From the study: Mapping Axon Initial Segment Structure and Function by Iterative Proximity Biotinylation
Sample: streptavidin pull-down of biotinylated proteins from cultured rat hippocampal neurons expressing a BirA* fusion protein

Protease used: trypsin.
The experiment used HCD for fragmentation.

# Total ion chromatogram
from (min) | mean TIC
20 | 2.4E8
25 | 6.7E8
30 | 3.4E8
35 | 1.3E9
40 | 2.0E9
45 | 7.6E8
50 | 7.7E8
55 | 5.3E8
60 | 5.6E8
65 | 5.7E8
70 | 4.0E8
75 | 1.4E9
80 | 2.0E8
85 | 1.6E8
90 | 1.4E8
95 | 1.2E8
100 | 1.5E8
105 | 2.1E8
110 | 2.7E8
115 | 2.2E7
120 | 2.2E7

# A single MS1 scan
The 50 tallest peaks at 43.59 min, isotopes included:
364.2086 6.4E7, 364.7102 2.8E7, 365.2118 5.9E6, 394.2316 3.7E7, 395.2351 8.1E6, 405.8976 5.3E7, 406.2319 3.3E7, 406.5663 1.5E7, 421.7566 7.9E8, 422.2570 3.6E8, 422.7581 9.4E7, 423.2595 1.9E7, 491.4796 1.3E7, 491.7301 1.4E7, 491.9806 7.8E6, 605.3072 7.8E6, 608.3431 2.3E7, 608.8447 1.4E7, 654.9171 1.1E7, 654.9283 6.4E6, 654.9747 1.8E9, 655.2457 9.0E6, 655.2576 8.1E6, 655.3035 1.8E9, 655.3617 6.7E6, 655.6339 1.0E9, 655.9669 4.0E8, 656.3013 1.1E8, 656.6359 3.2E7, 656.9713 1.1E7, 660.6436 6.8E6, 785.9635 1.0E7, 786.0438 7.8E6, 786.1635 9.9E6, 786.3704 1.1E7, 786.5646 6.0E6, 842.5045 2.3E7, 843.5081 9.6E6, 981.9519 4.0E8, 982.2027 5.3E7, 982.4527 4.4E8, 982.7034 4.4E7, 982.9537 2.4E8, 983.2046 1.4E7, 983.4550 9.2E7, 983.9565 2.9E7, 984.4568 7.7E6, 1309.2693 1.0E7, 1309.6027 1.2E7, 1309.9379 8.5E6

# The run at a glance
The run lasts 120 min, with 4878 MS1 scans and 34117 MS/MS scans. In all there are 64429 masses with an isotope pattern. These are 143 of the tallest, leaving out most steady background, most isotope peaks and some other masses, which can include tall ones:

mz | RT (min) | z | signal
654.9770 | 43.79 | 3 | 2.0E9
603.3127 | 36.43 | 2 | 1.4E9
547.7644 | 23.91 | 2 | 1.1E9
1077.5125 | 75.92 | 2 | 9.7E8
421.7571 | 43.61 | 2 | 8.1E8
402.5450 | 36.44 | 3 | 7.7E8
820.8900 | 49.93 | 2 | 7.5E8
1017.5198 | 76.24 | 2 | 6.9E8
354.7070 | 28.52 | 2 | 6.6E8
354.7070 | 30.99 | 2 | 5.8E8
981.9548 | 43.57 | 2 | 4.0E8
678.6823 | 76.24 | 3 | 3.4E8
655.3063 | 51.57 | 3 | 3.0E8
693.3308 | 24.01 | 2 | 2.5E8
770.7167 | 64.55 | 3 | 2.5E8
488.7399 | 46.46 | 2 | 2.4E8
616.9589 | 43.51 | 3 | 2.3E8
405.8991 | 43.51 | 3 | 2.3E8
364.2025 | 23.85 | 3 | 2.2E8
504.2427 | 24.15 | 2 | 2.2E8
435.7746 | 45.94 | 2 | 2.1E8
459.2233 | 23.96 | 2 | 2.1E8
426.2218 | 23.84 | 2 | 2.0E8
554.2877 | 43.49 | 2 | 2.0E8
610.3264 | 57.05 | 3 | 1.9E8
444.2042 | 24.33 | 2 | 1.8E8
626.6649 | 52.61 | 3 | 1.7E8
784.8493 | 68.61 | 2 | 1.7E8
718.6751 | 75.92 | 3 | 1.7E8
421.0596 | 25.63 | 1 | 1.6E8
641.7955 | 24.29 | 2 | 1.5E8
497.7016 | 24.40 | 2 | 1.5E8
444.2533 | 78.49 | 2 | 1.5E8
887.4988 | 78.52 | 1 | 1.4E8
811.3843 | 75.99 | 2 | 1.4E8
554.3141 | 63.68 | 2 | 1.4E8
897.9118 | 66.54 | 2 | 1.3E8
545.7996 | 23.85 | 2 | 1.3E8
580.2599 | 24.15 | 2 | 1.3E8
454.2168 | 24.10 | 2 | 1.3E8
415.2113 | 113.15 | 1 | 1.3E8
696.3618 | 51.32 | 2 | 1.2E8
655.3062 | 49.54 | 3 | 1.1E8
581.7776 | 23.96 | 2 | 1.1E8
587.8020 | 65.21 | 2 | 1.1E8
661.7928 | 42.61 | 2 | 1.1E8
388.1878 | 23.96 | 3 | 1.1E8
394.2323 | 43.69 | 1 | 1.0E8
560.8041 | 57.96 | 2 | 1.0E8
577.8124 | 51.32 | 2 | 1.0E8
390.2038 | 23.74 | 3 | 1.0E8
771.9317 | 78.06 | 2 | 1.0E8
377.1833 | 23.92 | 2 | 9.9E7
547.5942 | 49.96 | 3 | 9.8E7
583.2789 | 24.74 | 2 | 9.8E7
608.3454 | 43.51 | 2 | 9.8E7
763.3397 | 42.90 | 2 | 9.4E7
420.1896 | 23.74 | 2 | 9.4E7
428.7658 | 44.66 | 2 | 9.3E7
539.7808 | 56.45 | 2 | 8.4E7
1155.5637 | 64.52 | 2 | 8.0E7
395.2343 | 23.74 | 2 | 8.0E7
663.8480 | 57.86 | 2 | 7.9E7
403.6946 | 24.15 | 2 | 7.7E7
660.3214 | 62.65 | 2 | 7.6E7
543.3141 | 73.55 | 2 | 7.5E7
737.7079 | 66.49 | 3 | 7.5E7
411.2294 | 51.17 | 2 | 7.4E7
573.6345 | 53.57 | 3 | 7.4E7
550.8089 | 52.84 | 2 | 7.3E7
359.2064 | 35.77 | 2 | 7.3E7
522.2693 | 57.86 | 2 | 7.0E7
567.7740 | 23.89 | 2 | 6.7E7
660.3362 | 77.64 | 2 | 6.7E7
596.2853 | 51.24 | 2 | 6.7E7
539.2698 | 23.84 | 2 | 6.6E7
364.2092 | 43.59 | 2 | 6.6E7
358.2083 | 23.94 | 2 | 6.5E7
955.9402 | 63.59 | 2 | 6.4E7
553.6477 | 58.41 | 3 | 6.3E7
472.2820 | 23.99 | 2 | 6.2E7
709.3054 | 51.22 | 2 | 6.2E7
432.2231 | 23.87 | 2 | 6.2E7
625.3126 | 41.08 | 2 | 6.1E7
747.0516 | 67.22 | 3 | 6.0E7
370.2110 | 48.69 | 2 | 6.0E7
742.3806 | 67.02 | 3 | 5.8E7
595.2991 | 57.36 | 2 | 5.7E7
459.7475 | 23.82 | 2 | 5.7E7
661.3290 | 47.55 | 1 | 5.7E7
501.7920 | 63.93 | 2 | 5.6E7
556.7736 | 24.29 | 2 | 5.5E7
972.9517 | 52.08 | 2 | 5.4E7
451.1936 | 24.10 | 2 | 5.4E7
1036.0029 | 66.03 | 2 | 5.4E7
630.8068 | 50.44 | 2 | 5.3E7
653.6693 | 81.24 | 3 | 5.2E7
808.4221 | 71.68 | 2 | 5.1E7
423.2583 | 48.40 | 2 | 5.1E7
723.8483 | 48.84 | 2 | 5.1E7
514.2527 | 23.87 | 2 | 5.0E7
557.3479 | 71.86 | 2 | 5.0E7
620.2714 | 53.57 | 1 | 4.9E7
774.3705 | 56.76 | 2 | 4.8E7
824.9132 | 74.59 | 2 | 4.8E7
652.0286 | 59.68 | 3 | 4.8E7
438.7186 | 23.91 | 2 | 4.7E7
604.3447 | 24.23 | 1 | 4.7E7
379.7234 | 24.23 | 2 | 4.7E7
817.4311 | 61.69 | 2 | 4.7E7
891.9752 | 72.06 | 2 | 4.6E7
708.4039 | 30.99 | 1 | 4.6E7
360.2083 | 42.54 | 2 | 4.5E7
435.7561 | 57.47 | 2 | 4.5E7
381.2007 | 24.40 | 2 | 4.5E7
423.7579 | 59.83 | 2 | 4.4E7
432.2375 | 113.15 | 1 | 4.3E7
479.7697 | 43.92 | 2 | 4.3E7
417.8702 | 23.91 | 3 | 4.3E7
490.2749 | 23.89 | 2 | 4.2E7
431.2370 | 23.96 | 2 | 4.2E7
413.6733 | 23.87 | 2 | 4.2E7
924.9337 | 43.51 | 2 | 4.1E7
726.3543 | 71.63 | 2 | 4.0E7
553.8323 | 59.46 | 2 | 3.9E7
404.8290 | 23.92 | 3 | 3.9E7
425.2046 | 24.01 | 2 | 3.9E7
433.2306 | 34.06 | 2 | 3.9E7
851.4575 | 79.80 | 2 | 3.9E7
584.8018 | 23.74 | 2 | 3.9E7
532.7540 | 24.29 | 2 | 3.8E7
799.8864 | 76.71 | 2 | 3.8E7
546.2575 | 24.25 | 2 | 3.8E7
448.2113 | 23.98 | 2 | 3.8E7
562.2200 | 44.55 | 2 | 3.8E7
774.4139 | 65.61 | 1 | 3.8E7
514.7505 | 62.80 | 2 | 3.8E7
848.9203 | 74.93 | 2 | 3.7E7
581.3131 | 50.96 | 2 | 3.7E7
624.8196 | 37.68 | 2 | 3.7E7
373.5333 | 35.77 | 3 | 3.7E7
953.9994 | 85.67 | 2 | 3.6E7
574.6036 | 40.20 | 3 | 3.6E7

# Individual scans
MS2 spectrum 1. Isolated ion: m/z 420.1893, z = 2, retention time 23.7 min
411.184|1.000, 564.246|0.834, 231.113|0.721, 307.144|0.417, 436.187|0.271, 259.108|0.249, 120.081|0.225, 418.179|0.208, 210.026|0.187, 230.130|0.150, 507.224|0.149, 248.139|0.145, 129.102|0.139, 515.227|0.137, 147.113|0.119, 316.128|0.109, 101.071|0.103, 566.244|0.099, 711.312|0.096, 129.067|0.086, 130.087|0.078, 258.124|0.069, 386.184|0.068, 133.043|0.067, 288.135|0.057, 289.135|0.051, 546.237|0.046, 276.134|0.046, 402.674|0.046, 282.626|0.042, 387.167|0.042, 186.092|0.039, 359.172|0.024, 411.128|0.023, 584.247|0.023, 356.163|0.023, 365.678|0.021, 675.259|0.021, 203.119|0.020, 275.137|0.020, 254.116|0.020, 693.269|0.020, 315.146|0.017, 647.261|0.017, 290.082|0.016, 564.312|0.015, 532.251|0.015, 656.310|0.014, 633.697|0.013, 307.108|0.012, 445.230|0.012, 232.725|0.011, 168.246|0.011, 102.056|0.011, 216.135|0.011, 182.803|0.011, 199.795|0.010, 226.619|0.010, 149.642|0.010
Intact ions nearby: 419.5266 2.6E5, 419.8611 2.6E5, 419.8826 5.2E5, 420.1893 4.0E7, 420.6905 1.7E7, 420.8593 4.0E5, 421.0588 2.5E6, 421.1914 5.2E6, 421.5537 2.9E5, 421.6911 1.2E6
Plausible peptides:
* QFGAEC[Carbamidomethyl]K - very high
Fragment assignments:
precursor-H2O++ 411.184
y5+ 564.246
y2+ 307.144
y3+ 436.187
b2-NH3+ 259.108
imm. F 120.081
y3-H2O+ 418.179
y4+ 507.224
a2+ 248.139
y1-H2O+ 129.102
b5-H2O+ 515.227
y1+ 147.113
b3-NH3+ 316.128
a1+ 101.071
y6+ 711.312
internal GA 129.067
y1-NH3+ 130.087
b2-H2O+ 258.124
b4-H2O+ 386.184
imm. C(cam) 133.043
y2-H2O+ 289.135
y5-H2O+ 546.237
b2+ 276.134
y5++ 282.626
b4-NH3+ 387.167
y6++ 356.163
b6-H2O+ 675.259
y4++ 254.116
b6+ 693.269
b3-H2O+ 315.146
internal EC[Carbamidomethyl] 290.082
imm. E 102.056

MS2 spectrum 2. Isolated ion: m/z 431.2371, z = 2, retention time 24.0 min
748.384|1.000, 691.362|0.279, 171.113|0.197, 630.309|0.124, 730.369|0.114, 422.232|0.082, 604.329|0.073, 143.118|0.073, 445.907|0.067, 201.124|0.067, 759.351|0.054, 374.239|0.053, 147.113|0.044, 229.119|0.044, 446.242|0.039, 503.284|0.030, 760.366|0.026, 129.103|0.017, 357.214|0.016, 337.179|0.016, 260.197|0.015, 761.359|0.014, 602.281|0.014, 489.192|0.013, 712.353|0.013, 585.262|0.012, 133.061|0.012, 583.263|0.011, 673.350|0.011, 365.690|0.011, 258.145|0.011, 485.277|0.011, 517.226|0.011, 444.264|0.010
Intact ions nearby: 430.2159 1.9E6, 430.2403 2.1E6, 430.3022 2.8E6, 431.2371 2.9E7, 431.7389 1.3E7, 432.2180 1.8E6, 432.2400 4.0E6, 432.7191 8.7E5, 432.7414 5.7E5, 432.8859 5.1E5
Plausible peptides:
* IGSTENLK - very high
Fragment assignments:
y7+ 748.384
y6+ 691.362
b2+ 171.113
y7-H2O+ 730.369
precursor-H2O++ 422.232
y5+ 604.329
a2+ 143.118
y3+ 374.239
y1+ 147.113
y4+ 503.284
y1-H2O+ 129.103
y3-NH3+ 357.214
y6-H2O++ 337.179
y2+ 260.197
b6+ 602.281
y6-H2O+ 673.350
y7-H2O++ 365.690
b3+ 258.145
y4-H2O+ 485.277

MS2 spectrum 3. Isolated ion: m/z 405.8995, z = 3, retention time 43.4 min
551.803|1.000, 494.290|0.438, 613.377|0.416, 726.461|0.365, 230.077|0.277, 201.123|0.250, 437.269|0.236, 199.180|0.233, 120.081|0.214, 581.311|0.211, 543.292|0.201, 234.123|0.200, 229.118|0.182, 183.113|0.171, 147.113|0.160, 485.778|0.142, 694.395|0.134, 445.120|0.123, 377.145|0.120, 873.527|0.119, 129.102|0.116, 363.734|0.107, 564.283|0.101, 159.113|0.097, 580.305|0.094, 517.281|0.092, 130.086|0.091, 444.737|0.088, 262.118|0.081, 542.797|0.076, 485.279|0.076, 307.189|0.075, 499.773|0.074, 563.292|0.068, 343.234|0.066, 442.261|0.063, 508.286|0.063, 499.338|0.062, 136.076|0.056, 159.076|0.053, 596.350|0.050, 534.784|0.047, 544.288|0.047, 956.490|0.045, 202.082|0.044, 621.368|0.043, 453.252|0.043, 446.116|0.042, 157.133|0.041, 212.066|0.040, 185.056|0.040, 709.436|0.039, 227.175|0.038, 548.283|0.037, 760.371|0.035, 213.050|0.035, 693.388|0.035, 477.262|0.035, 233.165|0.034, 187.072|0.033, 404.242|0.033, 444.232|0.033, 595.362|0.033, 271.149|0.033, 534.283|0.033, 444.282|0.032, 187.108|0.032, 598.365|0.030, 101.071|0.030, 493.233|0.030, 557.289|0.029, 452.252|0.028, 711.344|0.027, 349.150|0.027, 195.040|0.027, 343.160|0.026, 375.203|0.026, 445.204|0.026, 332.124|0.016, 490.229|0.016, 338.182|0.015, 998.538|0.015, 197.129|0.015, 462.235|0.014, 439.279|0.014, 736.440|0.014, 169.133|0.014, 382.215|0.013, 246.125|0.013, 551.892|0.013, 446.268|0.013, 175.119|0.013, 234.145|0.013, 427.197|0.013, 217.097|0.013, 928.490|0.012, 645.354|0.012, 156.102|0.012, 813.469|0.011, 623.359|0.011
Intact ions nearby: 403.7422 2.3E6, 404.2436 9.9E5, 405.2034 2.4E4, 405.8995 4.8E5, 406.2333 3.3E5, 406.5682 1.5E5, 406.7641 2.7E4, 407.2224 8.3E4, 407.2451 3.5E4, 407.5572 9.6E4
Plausible peptides:
* LDNFINRPVK - very high
Fragment assignments:
y9++ 551.803
y8++ 494.290
y5+ 613.377
y6+ 726.461
internal DN 230.077
a2+ 201.123
y7++ 437.269
imm. F 120.081
y9-NH3++ 543.292
internal NF-CO 234.123
b2+ 229.118
y1+ 147.113
y8-NH3++ 485.778
internal DNF 377.145
y7+ 873.527
y1-H2O+ 129.102
y6++ 363.734
y1-NH3+ 130.086
internal NF 262.118
y9-H2O++ 542.797
y5++ 307.189
y3+ 343.234
y4+ 499.338
y5-NH3+ 596.350
internal DN-CO 202.082
y6-NH3+ 709.436
internal NR 271.149
b3+ 343.160
internal NFI 375.203
b4+ 490.229
internal PV 197.129
a4+ 462.235
internal PV-CO 169.133

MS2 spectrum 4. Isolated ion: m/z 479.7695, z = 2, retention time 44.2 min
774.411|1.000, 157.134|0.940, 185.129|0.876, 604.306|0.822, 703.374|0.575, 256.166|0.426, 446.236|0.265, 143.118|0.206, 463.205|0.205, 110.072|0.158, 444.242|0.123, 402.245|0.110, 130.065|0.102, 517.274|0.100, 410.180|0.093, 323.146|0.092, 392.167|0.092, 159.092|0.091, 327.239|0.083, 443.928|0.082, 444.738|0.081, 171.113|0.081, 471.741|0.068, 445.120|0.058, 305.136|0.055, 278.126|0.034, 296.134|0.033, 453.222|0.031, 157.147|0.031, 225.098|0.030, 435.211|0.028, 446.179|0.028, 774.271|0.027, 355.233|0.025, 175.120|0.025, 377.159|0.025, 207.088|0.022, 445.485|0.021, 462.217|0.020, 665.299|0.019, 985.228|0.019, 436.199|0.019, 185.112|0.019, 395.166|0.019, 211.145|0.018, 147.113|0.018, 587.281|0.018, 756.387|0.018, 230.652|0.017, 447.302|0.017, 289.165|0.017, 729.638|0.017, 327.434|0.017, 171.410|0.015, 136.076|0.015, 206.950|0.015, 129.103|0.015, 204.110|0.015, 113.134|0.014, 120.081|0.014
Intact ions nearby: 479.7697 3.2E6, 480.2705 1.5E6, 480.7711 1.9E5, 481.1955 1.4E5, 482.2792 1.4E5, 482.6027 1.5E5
Plausible peptides:
* ALAVSDLNR - very high
Fragment assignments:
y7+ 774.411
a2+ 157.134
b2+ 185.129
y5+ 604.306
y6+ 703.374
b3+ 256.166
internal AV-CO 143.118
y3+ 402.245
y4+ 517.274
a4+ 327.239
internal AV 171.113
b4+ 355.233
y1+ 175.120
y5-NH3+ 587.281
y2+ 289.165

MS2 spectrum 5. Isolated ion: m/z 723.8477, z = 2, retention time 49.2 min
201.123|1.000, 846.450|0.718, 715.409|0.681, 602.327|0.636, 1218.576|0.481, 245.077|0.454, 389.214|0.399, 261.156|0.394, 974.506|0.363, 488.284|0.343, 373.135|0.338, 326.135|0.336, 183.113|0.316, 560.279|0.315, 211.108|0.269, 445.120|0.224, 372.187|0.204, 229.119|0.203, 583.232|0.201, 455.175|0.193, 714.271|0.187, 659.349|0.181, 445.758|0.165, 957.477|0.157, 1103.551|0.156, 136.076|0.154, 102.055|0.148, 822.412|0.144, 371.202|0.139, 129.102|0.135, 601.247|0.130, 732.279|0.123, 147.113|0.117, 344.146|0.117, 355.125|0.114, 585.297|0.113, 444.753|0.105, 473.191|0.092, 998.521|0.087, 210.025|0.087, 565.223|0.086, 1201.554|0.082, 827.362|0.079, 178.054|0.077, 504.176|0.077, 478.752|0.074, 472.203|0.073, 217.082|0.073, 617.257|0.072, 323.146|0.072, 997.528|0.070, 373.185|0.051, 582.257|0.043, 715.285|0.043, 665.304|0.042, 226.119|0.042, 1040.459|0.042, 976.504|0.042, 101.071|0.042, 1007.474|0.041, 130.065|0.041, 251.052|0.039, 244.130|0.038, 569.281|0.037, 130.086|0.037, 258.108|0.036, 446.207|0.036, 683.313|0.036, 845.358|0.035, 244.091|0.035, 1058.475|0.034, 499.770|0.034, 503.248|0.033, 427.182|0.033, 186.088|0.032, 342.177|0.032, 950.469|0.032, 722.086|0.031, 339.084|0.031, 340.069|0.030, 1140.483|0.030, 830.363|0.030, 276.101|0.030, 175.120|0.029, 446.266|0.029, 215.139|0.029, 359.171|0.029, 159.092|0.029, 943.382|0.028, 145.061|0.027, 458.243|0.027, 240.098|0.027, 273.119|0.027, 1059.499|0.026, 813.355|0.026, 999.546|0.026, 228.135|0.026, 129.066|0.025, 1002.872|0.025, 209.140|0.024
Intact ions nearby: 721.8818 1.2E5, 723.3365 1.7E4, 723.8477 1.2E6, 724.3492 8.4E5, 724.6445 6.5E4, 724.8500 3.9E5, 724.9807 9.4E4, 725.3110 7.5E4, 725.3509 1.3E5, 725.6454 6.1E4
Plausible peptides:
* EVDEQMLNVQNK - very high
Fragment assignments:
a2+ 201.123
y7+ 846.450
y6+ 715.409
y5+ 602.327
y10+ 1218.576
internal DE 245.077
y3+ 389.214
y2+ 261.156
y8+ 974.506
y4+ 488.284
internal DEQ 373.135
b3-H2O+ 326.135
b2-H2O+ 211.108
y3-NH3+ 372.187
b2+ 229.119
b5-H2O+ 583.232
b4-H2O+ 455.175
b6-H2O+ 714.271
y8-NH3+ 957.477
y9+ 1103.551
a1+ 102.055
y3-H2O+ 371.202
y1-H2O+ 129.102
b5+ 601.247
b6+ 732.279
y1+ 147.113
b3+ 344.146
internal DEQ-H2O 355.125
y5-NH3+ 585.297
b4+ 473.191
y10-NH3+ 1201.554
b7-H2O+ 827.362
internal DEQM 504.176
internal VDEQ 472.203
internal DE-CO 217.082
b9-H2O+ 1040.459
imm. Q 101.071
y2-NH3+ 244.130
y1-NH3+ 130.086
internal EQ 258.108
b9+ 1058.475
internal NVQ 342.177
internal MLNV 458.243
internal EQ-H2O 240.098
internal LN 228.135

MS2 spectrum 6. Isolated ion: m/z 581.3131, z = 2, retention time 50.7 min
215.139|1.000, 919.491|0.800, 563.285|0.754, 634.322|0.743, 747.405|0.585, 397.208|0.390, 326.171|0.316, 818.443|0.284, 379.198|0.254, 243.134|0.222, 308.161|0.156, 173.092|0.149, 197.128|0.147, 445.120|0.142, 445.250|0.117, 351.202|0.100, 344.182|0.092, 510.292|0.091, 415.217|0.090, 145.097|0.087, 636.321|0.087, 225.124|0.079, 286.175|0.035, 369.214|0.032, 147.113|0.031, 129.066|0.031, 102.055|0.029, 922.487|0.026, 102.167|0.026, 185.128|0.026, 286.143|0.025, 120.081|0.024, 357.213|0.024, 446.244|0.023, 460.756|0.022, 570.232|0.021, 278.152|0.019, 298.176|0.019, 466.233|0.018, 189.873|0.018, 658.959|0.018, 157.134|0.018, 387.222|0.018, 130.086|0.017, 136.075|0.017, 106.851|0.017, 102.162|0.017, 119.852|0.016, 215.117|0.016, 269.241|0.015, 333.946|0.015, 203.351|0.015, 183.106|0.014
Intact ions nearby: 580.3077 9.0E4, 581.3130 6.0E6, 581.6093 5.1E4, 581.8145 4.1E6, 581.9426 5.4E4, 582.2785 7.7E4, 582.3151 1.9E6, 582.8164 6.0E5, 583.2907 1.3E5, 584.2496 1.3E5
Plausible peptides:
* EITALAPSTMK - very high
Fragment assignments:
a2+ 215.139
y9+ 919.491
y5+ 563.285
y6+ 634.322
y7+ 747.405
b4-H2O+ 397.208
b3-H2O+ 326.171
y8+ 818.443
y3+ 379.198
b2+ 243.134
internal TA 173.092
b3+ 344.182
b5-H2O+ 510.292
b4+ 415.217
internal TA-CO 145.097
b2-H2O+ 225.124
internal ITA 286.175
internal LAPS 369.214
y1+ 147.113
a1+ 102.055
internal AL 185.128
internal TALA 357.213
y2+ 278.152
y4+ 466.233
internal AL-CO 157.134
a4+ 387.222
y1-NH3+ 130.086

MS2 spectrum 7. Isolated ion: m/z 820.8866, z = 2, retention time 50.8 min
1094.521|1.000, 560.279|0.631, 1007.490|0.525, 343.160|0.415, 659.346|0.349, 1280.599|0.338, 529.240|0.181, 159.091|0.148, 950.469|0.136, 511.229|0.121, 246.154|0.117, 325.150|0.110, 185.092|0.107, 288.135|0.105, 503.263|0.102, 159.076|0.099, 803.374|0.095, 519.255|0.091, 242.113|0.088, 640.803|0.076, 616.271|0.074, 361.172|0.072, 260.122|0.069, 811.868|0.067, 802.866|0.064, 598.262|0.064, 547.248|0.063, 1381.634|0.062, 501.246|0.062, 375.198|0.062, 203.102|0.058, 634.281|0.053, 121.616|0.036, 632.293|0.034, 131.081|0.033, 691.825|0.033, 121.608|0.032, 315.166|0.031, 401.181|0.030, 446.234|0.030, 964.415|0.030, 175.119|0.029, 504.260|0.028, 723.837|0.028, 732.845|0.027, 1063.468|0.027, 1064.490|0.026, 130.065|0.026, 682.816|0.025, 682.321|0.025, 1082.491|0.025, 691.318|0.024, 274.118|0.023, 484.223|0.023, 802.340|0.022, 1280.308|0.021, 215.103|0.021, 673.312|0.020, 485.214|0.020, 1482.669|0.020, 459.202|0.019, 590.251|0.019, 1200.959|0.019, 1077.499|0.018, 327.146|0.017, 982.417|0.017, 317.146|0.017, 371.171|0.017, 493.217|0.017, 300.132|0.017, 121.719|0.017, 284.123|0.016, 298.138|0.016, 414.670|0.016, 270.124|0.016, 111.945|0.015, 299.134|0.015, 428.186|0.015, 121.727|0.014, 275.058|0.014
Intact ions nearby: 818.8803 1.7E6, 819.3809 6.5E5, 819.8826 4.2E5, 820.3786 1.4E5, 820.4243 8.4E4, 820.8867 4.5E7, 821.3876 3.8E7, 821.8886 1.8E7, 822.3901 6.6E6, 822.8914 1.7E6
Plausible peptides:
* SATTWSGQYVGGAEAR - very high
Fragment assignments:
y11+ 1094.521
y6+ 560.279
y10+ 1007.490
b4-H2O+ 343.160
y7+ 659.346
y12+ 1280.599
b5-H2O+ 529.240
imm. W 159.091
y9+ 950.469
y2+ 246.154
internal TT-H2O 185.092
internal TW 288.135
y5+ 503.263
b2+ 159.076
a5+ 519.255
b3-H2O+ 242.113
y12++ 640.803
b6-H2O+ 616.271
b4+ 361.172
b3+ 260.122
b5+ 547.248
y13+ 1381.634
y3+ 375.198
internal TT 203.102
b6+ 634.281
y12-NH3++ 632.293
a2+ 131.081
y4+ 446.234
b9-H2O+ 964.415
y1+ 175.119
y14-H2O++ 732.845
y13-NH3++ 682.816
y13-H2O++ 682.321
internal WS 274.118
b8-NH3+ 802.340
y11-NH3+ 1077.499
b9+ 982.417
internal TW-H2O 270.124

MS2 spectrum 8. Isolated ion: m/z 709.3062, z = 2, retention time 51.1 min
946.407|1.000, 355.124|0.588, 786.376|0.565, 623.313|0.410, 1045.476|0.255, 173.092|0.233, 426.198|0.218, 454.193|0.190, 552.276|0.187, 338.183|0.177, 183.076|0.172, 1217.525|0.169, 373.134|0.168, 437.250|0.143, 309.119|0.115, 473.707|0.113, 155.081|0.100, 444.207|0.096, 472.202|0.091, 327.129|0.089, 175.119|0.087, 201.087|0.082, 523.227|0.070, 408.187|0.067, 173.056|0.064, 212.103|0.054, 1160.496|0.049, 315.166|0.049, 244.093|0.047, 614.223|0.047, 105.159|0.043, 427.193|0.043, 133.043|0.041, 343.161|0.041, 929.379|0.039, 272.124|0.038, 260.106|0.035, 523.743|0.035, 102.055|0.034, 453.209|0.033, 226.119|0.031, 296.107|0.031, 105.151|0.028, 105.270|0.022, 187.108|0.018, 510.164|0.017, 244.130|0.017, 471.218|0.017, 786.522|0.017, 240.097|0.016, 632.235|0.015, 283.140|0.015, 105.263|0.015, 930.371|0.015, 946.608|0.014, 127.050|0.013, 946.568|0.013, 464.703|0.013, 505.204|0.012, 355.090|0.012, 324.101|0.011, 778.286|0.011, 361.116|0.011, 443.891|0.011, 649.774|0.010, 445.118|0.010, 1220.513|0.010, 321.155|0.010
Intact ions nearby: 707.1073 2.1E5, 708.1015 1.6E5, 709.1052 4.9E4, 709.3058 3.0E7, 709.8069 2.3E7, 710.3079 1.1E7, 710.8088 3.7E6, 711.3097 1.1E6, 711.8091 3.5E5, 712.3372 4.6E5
Plausible peptides:
* EAGDVC[Carbamidomethyl]YADVYR - very high
Fragment assignments:
y7+ 946.407
b4-H2O+ 355.124
y6+ 786.376
y5+ 623.313
y8+ 1045.476
a2+ 173.092
b5-H2O+ 454.193
y4+ 552.276
y2+ 338.183
b2-H2O+ 183.076
y10+ 1217.525
b4+ 373.134
y3+ 437.250
y7++ 473.707
a5+ 444.207
b5+ 472.202
y1+ 175.119
b2+ 201.087
internal GD 173.056
y9+ 1160.496
internal AGD 244.093
b6-H2O+ 614.223
imm. C(cam) 133.043
internal AGDV 343.161
y7-NH3+ 929.379
internal GDV 272.124
internal VC[Carbamidomethyl] 260.106
a1+ 102.055
internal C[Carbamidomethyl]Y-CO 296.107
internal C[Carbamidomethyl]YAD 510.164
b3-H2O+ 240.097
b6+ 632.235
y7-H2O++ 464.703
internal C[Carbamidomethyl]Y 324.101
y2-NH3+ 321.155

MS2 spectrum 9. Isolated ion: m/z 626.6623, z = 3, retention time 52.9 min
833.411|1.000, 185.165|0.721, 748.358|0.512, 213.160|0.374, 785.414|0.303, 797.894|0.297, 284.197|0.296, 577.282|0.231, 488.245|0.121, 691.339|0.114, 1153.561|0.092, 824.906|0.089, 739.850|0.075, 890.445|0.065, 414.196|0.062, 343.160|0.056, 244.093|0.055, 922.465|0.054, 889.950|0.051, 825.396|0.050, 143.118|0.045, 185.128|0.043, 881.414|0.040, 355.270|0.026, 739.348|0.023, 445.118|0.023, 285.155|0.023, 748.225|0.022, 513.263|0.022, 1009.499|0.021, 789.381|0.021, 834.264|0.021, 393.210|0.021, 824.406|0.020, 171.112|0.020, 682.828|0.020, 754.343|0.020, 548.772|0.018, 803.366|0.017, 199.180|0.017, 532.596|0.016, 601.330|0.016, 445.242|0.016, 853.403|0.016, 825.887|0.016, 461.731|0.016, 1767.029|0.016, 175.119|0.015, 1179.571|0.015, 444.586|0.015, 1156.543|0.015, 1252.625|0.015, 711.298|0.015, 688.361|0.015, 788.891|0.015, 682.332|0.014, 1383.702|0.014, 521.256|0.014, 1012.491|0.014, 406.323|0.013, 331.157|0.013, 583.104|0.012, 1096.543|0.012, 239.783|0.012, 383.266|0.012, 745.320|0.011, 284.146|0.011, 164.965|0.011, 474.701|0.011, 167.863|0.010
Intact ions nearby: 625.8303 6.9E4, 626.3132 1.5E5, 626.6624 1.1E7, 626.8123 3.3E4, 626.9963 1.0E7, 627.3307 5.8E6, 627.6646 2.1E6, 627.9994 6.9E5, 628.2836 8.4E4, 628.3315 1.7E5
Plausible peptides:
* VIAVNEVGSSHPSLPSER - very high
Fragment assignments:
y16++ 833.411
a2+ 185.165
y14++ 748.358
b2+ 213.160
y7+ 785.414
y15++ 797.894
b3+ 284.197
y11++ 577.282
y4+ 488.245
y13++ 691.339
y11+ 1153.561
y16-NH3++ 824.906
y14-NH3++ 739.850
y17++ isotope 890.445
internal AVNE 414.196
internal VNE 343.160
internal NE 244.093
y8+ 922.465
y17++ 889.950
internal AV-CO 143.118
internal IA 185.128
a4+ 355.270
y14-H2O++ 739.348
internal AVN 285.155
y9+ 1009.499
y15-NH3++ 789.381
y7++ 393.210
y16-H2O++ 824.406
internal AV 171.112
y13-NH3++ 682.828
y10++ 548.772
y5+ 601.330
y1+ 175.119
y12+ 1252.625
y6+ 688.361
y15-H2O++ 788.891
y13-H2O++ 682.332
y10+ 1096.543
b4+ 383.266

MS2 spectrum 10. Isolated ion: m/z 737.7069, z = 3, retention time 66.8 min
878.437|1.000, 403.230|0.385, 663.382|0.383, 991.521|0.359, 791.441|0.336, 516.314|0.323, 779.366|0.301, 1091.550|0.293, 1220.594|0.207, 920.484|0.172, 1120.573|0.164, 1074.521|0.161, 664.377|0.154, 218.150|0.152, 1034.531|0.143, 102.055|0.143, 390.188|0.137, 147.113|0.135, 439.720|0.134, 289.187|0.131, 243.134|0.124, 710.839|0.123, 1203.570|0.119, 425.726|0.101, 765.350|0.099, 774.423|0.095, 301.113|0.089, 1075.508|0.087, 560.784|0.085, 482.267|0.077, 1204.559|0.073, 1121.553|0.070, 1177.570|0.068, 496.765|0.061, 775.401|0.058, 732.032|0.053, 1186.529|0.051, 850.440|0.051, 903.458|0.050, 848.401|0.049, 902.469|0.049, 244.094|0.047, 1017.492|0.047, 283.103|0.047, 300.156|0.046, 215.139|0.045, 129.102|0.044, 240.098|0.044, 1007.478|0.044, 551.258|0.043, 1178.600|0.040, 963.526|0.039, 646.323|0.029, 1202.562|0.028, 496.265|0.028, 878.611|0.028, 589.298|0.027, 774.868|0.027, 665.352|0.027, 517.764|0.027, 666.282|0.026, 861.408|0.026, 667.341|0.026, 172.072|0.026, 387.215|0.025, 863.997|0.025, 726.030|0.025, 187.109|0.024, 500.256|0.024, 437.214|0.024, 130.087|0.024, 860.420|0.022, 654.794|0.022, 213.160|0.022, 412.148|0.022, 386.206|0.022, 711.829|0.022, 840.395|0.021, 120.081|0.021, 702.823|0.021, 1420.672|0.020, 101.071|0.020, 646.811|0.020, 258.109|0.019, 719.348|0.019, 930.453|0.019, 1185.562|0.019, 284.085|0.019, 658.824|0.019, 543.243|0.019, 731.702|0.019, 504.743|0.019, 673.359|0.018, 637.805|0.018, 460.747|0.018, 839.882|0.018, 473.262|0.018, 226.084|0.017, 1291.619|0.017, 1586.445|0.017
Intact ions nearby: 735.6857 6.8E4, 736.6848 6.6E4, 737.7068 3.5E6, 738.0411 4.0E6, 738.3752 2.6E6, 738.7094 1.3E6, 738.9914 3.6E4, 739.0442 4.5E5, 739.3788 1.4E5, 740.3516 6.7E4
Plausible peptides:
* LGEHNIDVLEGNEQFINAAK - very high
Fragment assignments:
b8+ 878.437
y4+ 403.230
y6+ 663.382
b9+ 991.521
y7+ 791.441
y5+ 516.314
b7+ 779.366
y10+ 1091.550
y11+ 1220.594
y8+ 920.484
b10+ 1120.573
y10-NH3+ 1074.521
y2+ 218.150
y9+ 1034.531
imm. E 102.055
b7++ 390.188
y1+ 147.113
b8++ 439.720
y3+ 289.187
internal LE 243.134
b13++ 710.839
y11-NH3+ 1203.570
internal EGN 301.113
b10++ 560.784
precursor-NH3+++ 732.032
a8+ 850.440
y8-NH3+ 903.458
b15++ 848.401
y8-H2O+ 902.469
internal NE 244.094
y9-NH3+ 1017.492
internal EGN-H2O 283.103
b3+ 300.156
internal LE-CO 215.139
y1-H2O+ 129.102
internal EQ-H2O 240.098
b5+ 551.258
a9+ 963.526
b12++ 646.323
b9++ 496.265
b11++ 589.298
b14++ 774.868
y9++ 517.764
b8-NH3+ 861.408
y12++ 667.341
internal GN 172.072
b4+ 437.214
y1-NH3+ 130.087
b8-H2O+ 860.420
internal VL 213.160
y4-NH3+ 386.206
imm. F 120.081
b13+ 1420.672
imm. Q 101.071
internal EQ 258.109
y12-NH3++ 658.824
precursor-H2O+++ 731.702
b12-NH3++ 637.805
y8++ 460.747
b15-NH3++ 839.882
internal NE-H2O 226.084
b12+ 1291.619

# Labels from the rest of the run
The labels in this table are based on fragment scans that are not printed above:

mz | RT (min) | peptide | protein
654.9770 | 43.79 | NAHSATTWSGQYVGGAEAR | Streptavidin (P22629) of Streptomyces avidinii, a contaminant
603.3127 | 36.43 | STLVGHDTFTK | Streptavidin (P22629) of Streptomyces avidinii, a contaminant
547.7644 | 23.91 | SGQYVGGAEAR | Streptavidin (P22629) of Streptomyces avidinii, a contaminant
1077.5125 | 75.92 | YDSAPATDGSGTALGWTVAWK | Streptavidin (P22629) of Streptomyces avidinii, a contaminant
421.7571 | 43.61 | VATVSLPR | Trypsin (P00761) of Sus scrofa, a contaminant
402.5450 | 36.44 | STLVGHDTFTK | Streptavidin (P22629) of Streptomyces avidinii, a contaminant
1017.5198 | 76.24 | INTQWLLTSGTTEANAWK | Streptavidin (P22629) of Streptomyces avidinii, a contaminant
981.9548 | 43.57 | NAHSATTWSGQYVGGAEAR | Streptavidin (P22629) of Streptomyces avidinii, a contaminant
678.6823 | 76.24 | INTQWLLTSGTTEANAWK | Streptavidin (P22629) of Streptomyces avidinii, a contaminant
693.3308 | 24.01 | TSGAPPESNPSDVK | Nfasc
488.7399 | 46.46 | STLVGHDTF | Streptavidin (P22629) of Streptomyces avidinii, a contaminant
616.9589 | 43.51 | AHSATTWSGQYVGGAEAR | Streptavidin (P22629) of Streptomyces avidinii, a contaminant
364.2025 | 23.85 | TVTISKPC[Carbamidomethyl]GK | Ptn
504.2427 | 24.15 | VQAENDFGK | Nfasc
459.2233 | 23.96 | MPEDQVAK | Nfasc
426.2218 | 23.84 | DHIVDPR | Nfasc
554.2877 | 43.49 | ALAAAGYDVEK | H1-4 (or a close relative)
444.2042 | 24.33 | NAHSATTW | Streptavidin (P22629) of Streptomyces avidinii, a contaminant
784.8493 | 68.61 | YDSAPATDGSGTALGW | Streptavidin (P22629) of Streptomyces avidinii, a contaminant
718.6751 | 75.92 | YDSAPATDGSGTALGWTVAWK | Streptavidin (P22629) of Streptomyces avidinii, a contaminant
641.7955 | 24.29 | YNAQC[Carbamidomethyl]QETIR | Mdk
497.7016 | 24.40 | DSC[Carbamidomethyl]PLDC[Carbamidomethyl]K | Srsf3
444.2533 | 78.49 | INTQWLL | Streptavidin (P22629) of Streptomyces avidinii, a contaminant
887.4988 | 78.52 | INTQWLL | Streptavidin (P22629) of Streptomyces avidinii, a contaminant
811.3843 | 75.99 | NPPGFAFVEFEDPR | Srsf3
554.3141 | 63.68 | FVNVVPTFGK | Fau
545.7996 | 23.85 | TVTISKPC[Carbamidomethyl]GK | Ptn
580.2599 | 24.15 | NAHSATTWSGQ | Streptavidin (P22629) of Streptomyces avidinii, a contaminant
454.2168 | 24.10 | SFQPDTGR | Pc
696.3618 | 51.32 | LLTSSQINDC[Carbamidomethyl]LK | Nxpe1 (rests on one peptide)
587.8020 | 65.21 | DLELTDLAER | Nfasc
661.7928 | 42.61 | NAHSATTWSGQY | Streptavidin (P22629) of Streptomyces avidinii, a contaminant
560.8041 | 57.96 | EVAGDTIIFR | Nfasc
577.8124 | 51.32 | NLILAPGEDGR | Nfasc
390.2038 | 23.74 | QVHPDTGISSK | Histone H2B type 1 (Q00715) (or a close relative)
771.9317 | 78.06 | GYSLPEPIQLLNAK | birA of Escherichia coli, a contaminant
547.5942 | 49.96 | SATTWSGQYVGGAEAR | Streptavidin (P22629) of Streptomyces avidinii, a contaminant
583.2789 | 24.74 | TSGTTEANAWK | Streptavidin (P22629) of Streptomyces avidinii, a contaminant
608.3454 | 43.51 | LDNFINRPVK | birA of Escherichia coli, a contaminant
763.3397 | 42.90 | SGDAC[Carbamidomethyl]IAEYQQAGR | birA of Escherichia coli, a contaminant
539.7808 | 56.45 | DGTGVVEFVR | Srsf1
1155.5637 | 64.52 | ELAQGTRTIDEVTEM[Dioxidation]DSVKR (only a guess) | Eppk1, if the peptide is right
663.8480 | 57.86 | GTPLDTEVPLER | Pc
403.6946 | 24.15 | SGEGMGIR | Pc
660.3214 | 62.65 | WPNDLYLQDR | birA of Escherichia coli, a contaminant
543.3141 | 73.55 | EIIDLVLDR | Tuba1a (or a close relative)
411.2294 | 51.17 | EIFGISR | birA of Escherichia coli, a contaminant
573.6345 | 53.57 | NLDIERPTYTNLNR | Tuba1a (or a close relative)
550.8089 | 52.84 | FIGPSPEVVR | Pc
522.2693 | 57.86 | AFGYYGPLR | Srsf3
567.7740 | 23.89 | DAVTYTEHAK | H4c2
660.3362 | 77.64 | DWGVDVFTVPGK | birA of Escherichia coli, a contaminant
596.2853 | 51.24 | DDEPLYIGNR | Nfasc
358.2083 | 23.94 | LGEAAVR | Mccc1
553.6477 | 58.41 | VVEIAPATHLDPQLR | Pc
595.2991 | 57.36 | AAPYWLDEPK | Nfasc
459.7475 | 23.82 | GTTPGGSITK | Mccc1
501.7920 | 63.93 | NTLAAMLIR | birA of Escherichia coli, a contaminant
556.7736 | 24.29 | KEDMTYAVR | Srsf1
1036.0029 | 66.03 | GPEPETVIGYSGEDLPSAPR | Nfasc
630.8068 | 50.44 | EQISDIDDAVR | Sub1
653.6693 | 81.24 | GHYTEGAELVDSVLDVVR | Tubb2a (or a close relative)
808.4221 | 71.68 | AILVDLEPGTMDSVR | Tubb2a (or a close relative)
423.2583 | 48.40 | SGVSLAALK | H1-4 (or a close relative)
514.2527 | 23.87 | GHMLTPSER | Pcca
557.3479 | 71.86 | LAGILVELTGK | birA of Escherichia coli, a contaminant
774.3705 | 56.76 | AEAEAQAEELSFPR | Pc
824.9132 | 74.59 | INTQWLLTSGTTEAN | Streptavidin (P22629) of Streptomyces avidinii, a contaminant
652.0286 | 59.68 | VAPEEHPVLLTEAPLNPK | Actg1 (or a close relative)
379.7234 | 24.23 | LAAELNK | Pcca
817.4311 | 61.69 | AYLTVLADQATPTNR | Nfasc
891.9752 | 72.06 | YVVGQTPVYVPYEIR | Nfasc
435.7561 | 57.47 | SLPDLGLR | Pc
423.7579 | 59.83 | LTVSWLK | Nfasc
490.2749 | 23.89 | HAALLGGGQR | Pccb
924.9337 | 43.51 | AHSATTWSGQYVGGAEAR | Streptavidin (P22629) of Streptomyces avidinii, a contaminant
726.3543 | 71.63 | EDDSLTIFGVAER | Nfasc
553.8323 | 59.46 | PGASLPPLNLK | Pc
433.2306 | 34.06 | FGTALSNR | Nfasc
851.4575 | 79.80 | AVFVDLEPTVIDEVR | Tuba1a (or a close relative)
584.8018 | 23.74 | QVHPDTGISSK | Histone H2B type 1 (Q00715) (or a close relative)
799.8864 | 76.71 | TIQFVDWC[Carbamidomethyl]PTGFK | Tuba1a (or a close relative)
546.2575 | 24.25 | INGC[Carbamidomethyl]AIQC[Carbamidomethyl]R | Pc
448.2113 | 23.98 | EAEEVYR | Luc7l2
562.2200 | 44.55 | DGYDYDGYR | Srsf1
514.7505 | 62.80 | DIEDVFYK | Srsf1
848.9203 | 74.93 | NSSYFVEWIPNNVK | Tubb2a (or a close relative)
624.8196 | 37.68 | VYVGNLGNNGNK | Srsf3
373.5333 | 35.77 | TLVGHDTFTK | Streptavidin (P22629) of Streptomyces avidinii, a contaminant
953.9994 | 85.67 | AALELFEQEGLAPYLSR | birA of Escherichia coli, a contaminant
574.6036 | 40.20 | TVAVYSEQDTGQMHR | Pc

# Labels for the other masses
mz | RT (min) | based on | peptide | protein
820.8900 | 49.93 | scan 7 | SATTWSGQYVGGAEAR | Streptavidin (P22629) of Streptomyces avidinii, a contaminant
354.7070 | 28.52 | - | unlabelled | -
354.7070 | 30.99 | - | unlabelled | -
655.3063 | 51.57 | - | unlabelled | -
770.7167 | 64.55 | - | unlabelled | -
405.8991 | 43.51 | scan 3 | LDNFINRPVK | birA of Escherichia coli, a contaminant
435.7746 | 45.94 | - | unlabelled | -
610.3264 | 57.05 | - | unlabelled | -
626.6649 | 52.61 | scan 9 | VIAVNEVGSSHPSLPSER | Nfasc
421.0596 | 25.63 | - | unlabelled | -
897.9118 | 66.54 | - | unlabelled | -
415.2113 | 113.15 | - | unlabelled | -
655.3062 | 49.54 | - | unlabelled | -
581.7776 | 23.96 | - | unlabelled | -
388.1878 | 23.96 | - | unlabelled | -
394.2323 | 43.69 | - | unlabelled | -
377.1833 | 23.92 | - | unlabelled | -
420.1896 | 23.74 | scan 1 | QFGAEC[Carbamidomethyl]K | Ptn
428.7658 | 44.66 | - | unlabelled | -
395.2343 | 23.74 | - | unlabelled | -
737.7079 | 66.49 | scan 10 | LGEHNIDVLEGNEQFINAAK | Trypsin (P00761) of Sus scrofa, a contaminant
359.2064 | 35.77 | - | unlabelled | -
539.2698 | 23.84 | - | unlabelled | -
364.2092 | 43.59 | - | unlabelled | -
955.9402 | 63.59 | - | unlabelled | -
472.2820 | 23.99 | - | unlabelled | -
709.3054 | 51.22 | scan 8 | EAGDVC[Carbamidomethyl]YADVYR | Srsf1
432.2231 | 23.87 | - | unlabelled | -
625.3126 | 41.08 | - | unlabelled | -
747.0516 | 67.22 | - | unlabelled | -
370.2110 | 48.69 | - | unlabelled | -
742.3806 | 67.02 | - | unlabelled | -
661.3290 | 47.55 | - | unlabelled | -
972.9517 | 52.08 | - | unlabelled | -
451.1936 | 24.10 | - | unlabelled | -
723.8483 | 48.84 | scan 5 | EVDEQMLNVQNK | Tubb2a (or a close relative)
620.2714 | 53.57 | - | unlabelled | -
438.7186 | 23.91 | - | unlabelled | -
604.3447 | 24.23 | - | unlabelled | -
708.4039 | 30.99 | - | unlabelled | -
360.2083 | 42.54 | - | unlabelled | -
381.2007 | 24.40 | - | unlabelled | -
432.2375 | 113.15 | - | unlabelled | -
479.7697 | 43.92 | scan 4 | ALAVSDLNR | Pc
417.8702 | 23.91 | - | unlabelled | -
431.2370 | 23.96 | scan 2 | IGSTENLK | Mapt
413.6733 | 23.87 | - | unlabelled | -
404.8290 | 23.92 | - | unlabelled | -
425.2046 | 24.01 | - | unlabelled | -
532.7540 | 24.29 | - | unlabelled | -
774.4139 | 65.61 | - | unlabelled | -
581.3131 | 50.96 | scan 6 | EITALAPSTMK | Actg1 (or a close relative)

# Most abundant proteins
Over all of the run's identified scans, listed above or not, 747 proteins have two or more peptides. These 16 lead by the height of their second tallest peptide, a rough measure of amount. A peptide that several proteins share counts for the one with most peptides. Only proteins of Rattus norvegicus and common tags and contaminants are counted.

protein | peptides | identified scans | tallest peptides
Streptavidin (P22629, Streptomyces avidinii), a common contaminant | 62 | 1977 | 2.0E9 1.4E9 1.1E9
Neurofascin (Nfasc, P97685) | 103 | 528 | 2.5E8 2.2E8 2.1E8
Serine/arginine-rich splicing factor 3 (Srsf3, Q0ZFS8) | 16 | 94 | 1.5E8 1.4E8 7.0E7
Bifunctional ligase/repressor BirA (birA, P06709, Escherichia coli), a common contaminant | 42 | 555 | 2.3E8 1.0E8 9.4E7
Histone H2B type 1 (Q00715) | 9 | 36 | 1.1E8 1.0E8 8.5E7
Pleiotrophin (Ptn, P63090) | 15 | 138 | 1.3E8 9.4E7 9.5E6
Histone H1.4 (H1-4, P15865) | 11 | 60 | 2.0E8 9.0E7 5.1E7
Pyruvate carboxylase, mitochondrial (Pc, P52873) | 111 | 515 | 1.3E8 7.9E7 7.7E7
Tubulin alpha-1A chain (Tuba1a, P68370) (or a close relative) | 50 | 307 | 8.2E7 7.5E7 7.4E7
Trypsin (P00761, Sus scrofa), a common contaminant | 28 | 100 | 8.1E8 7.5E7 3.4E7
Serine/arginine-rich splicing factor 1 (Srsf1, A0A8I6GMR8) | 20 | 104 | 8.4E7 6.2E7 5.5E7
Methylcrotonoyl-CoA carboxylase subunit alpha, mitochondrial (Mccc1, Q5I0C3) | 58 | 255 | 6.5E7 5.7E7 3.1E7
Tubulin beta-2A chain (Tubb2a, P85108) | 54 | 249 | 1.5E8 5.2E7 5.1E7
Propionyl-CoA carboxylase alpha chain, mitochondrial (Pcca, P14882) | 50 | 263 | 5.0E7 4.7E7 3.3E7
Actin, cytoplasmic 2 (Actg1, P63259) | 28 | 159 | 4.8E7 4.6E7 3.7E7
RNA-binding protein Luc7-like (Luc7l2, B2RYP6) | 19 | 126 | 4.9E7 3.8E7 2.0E7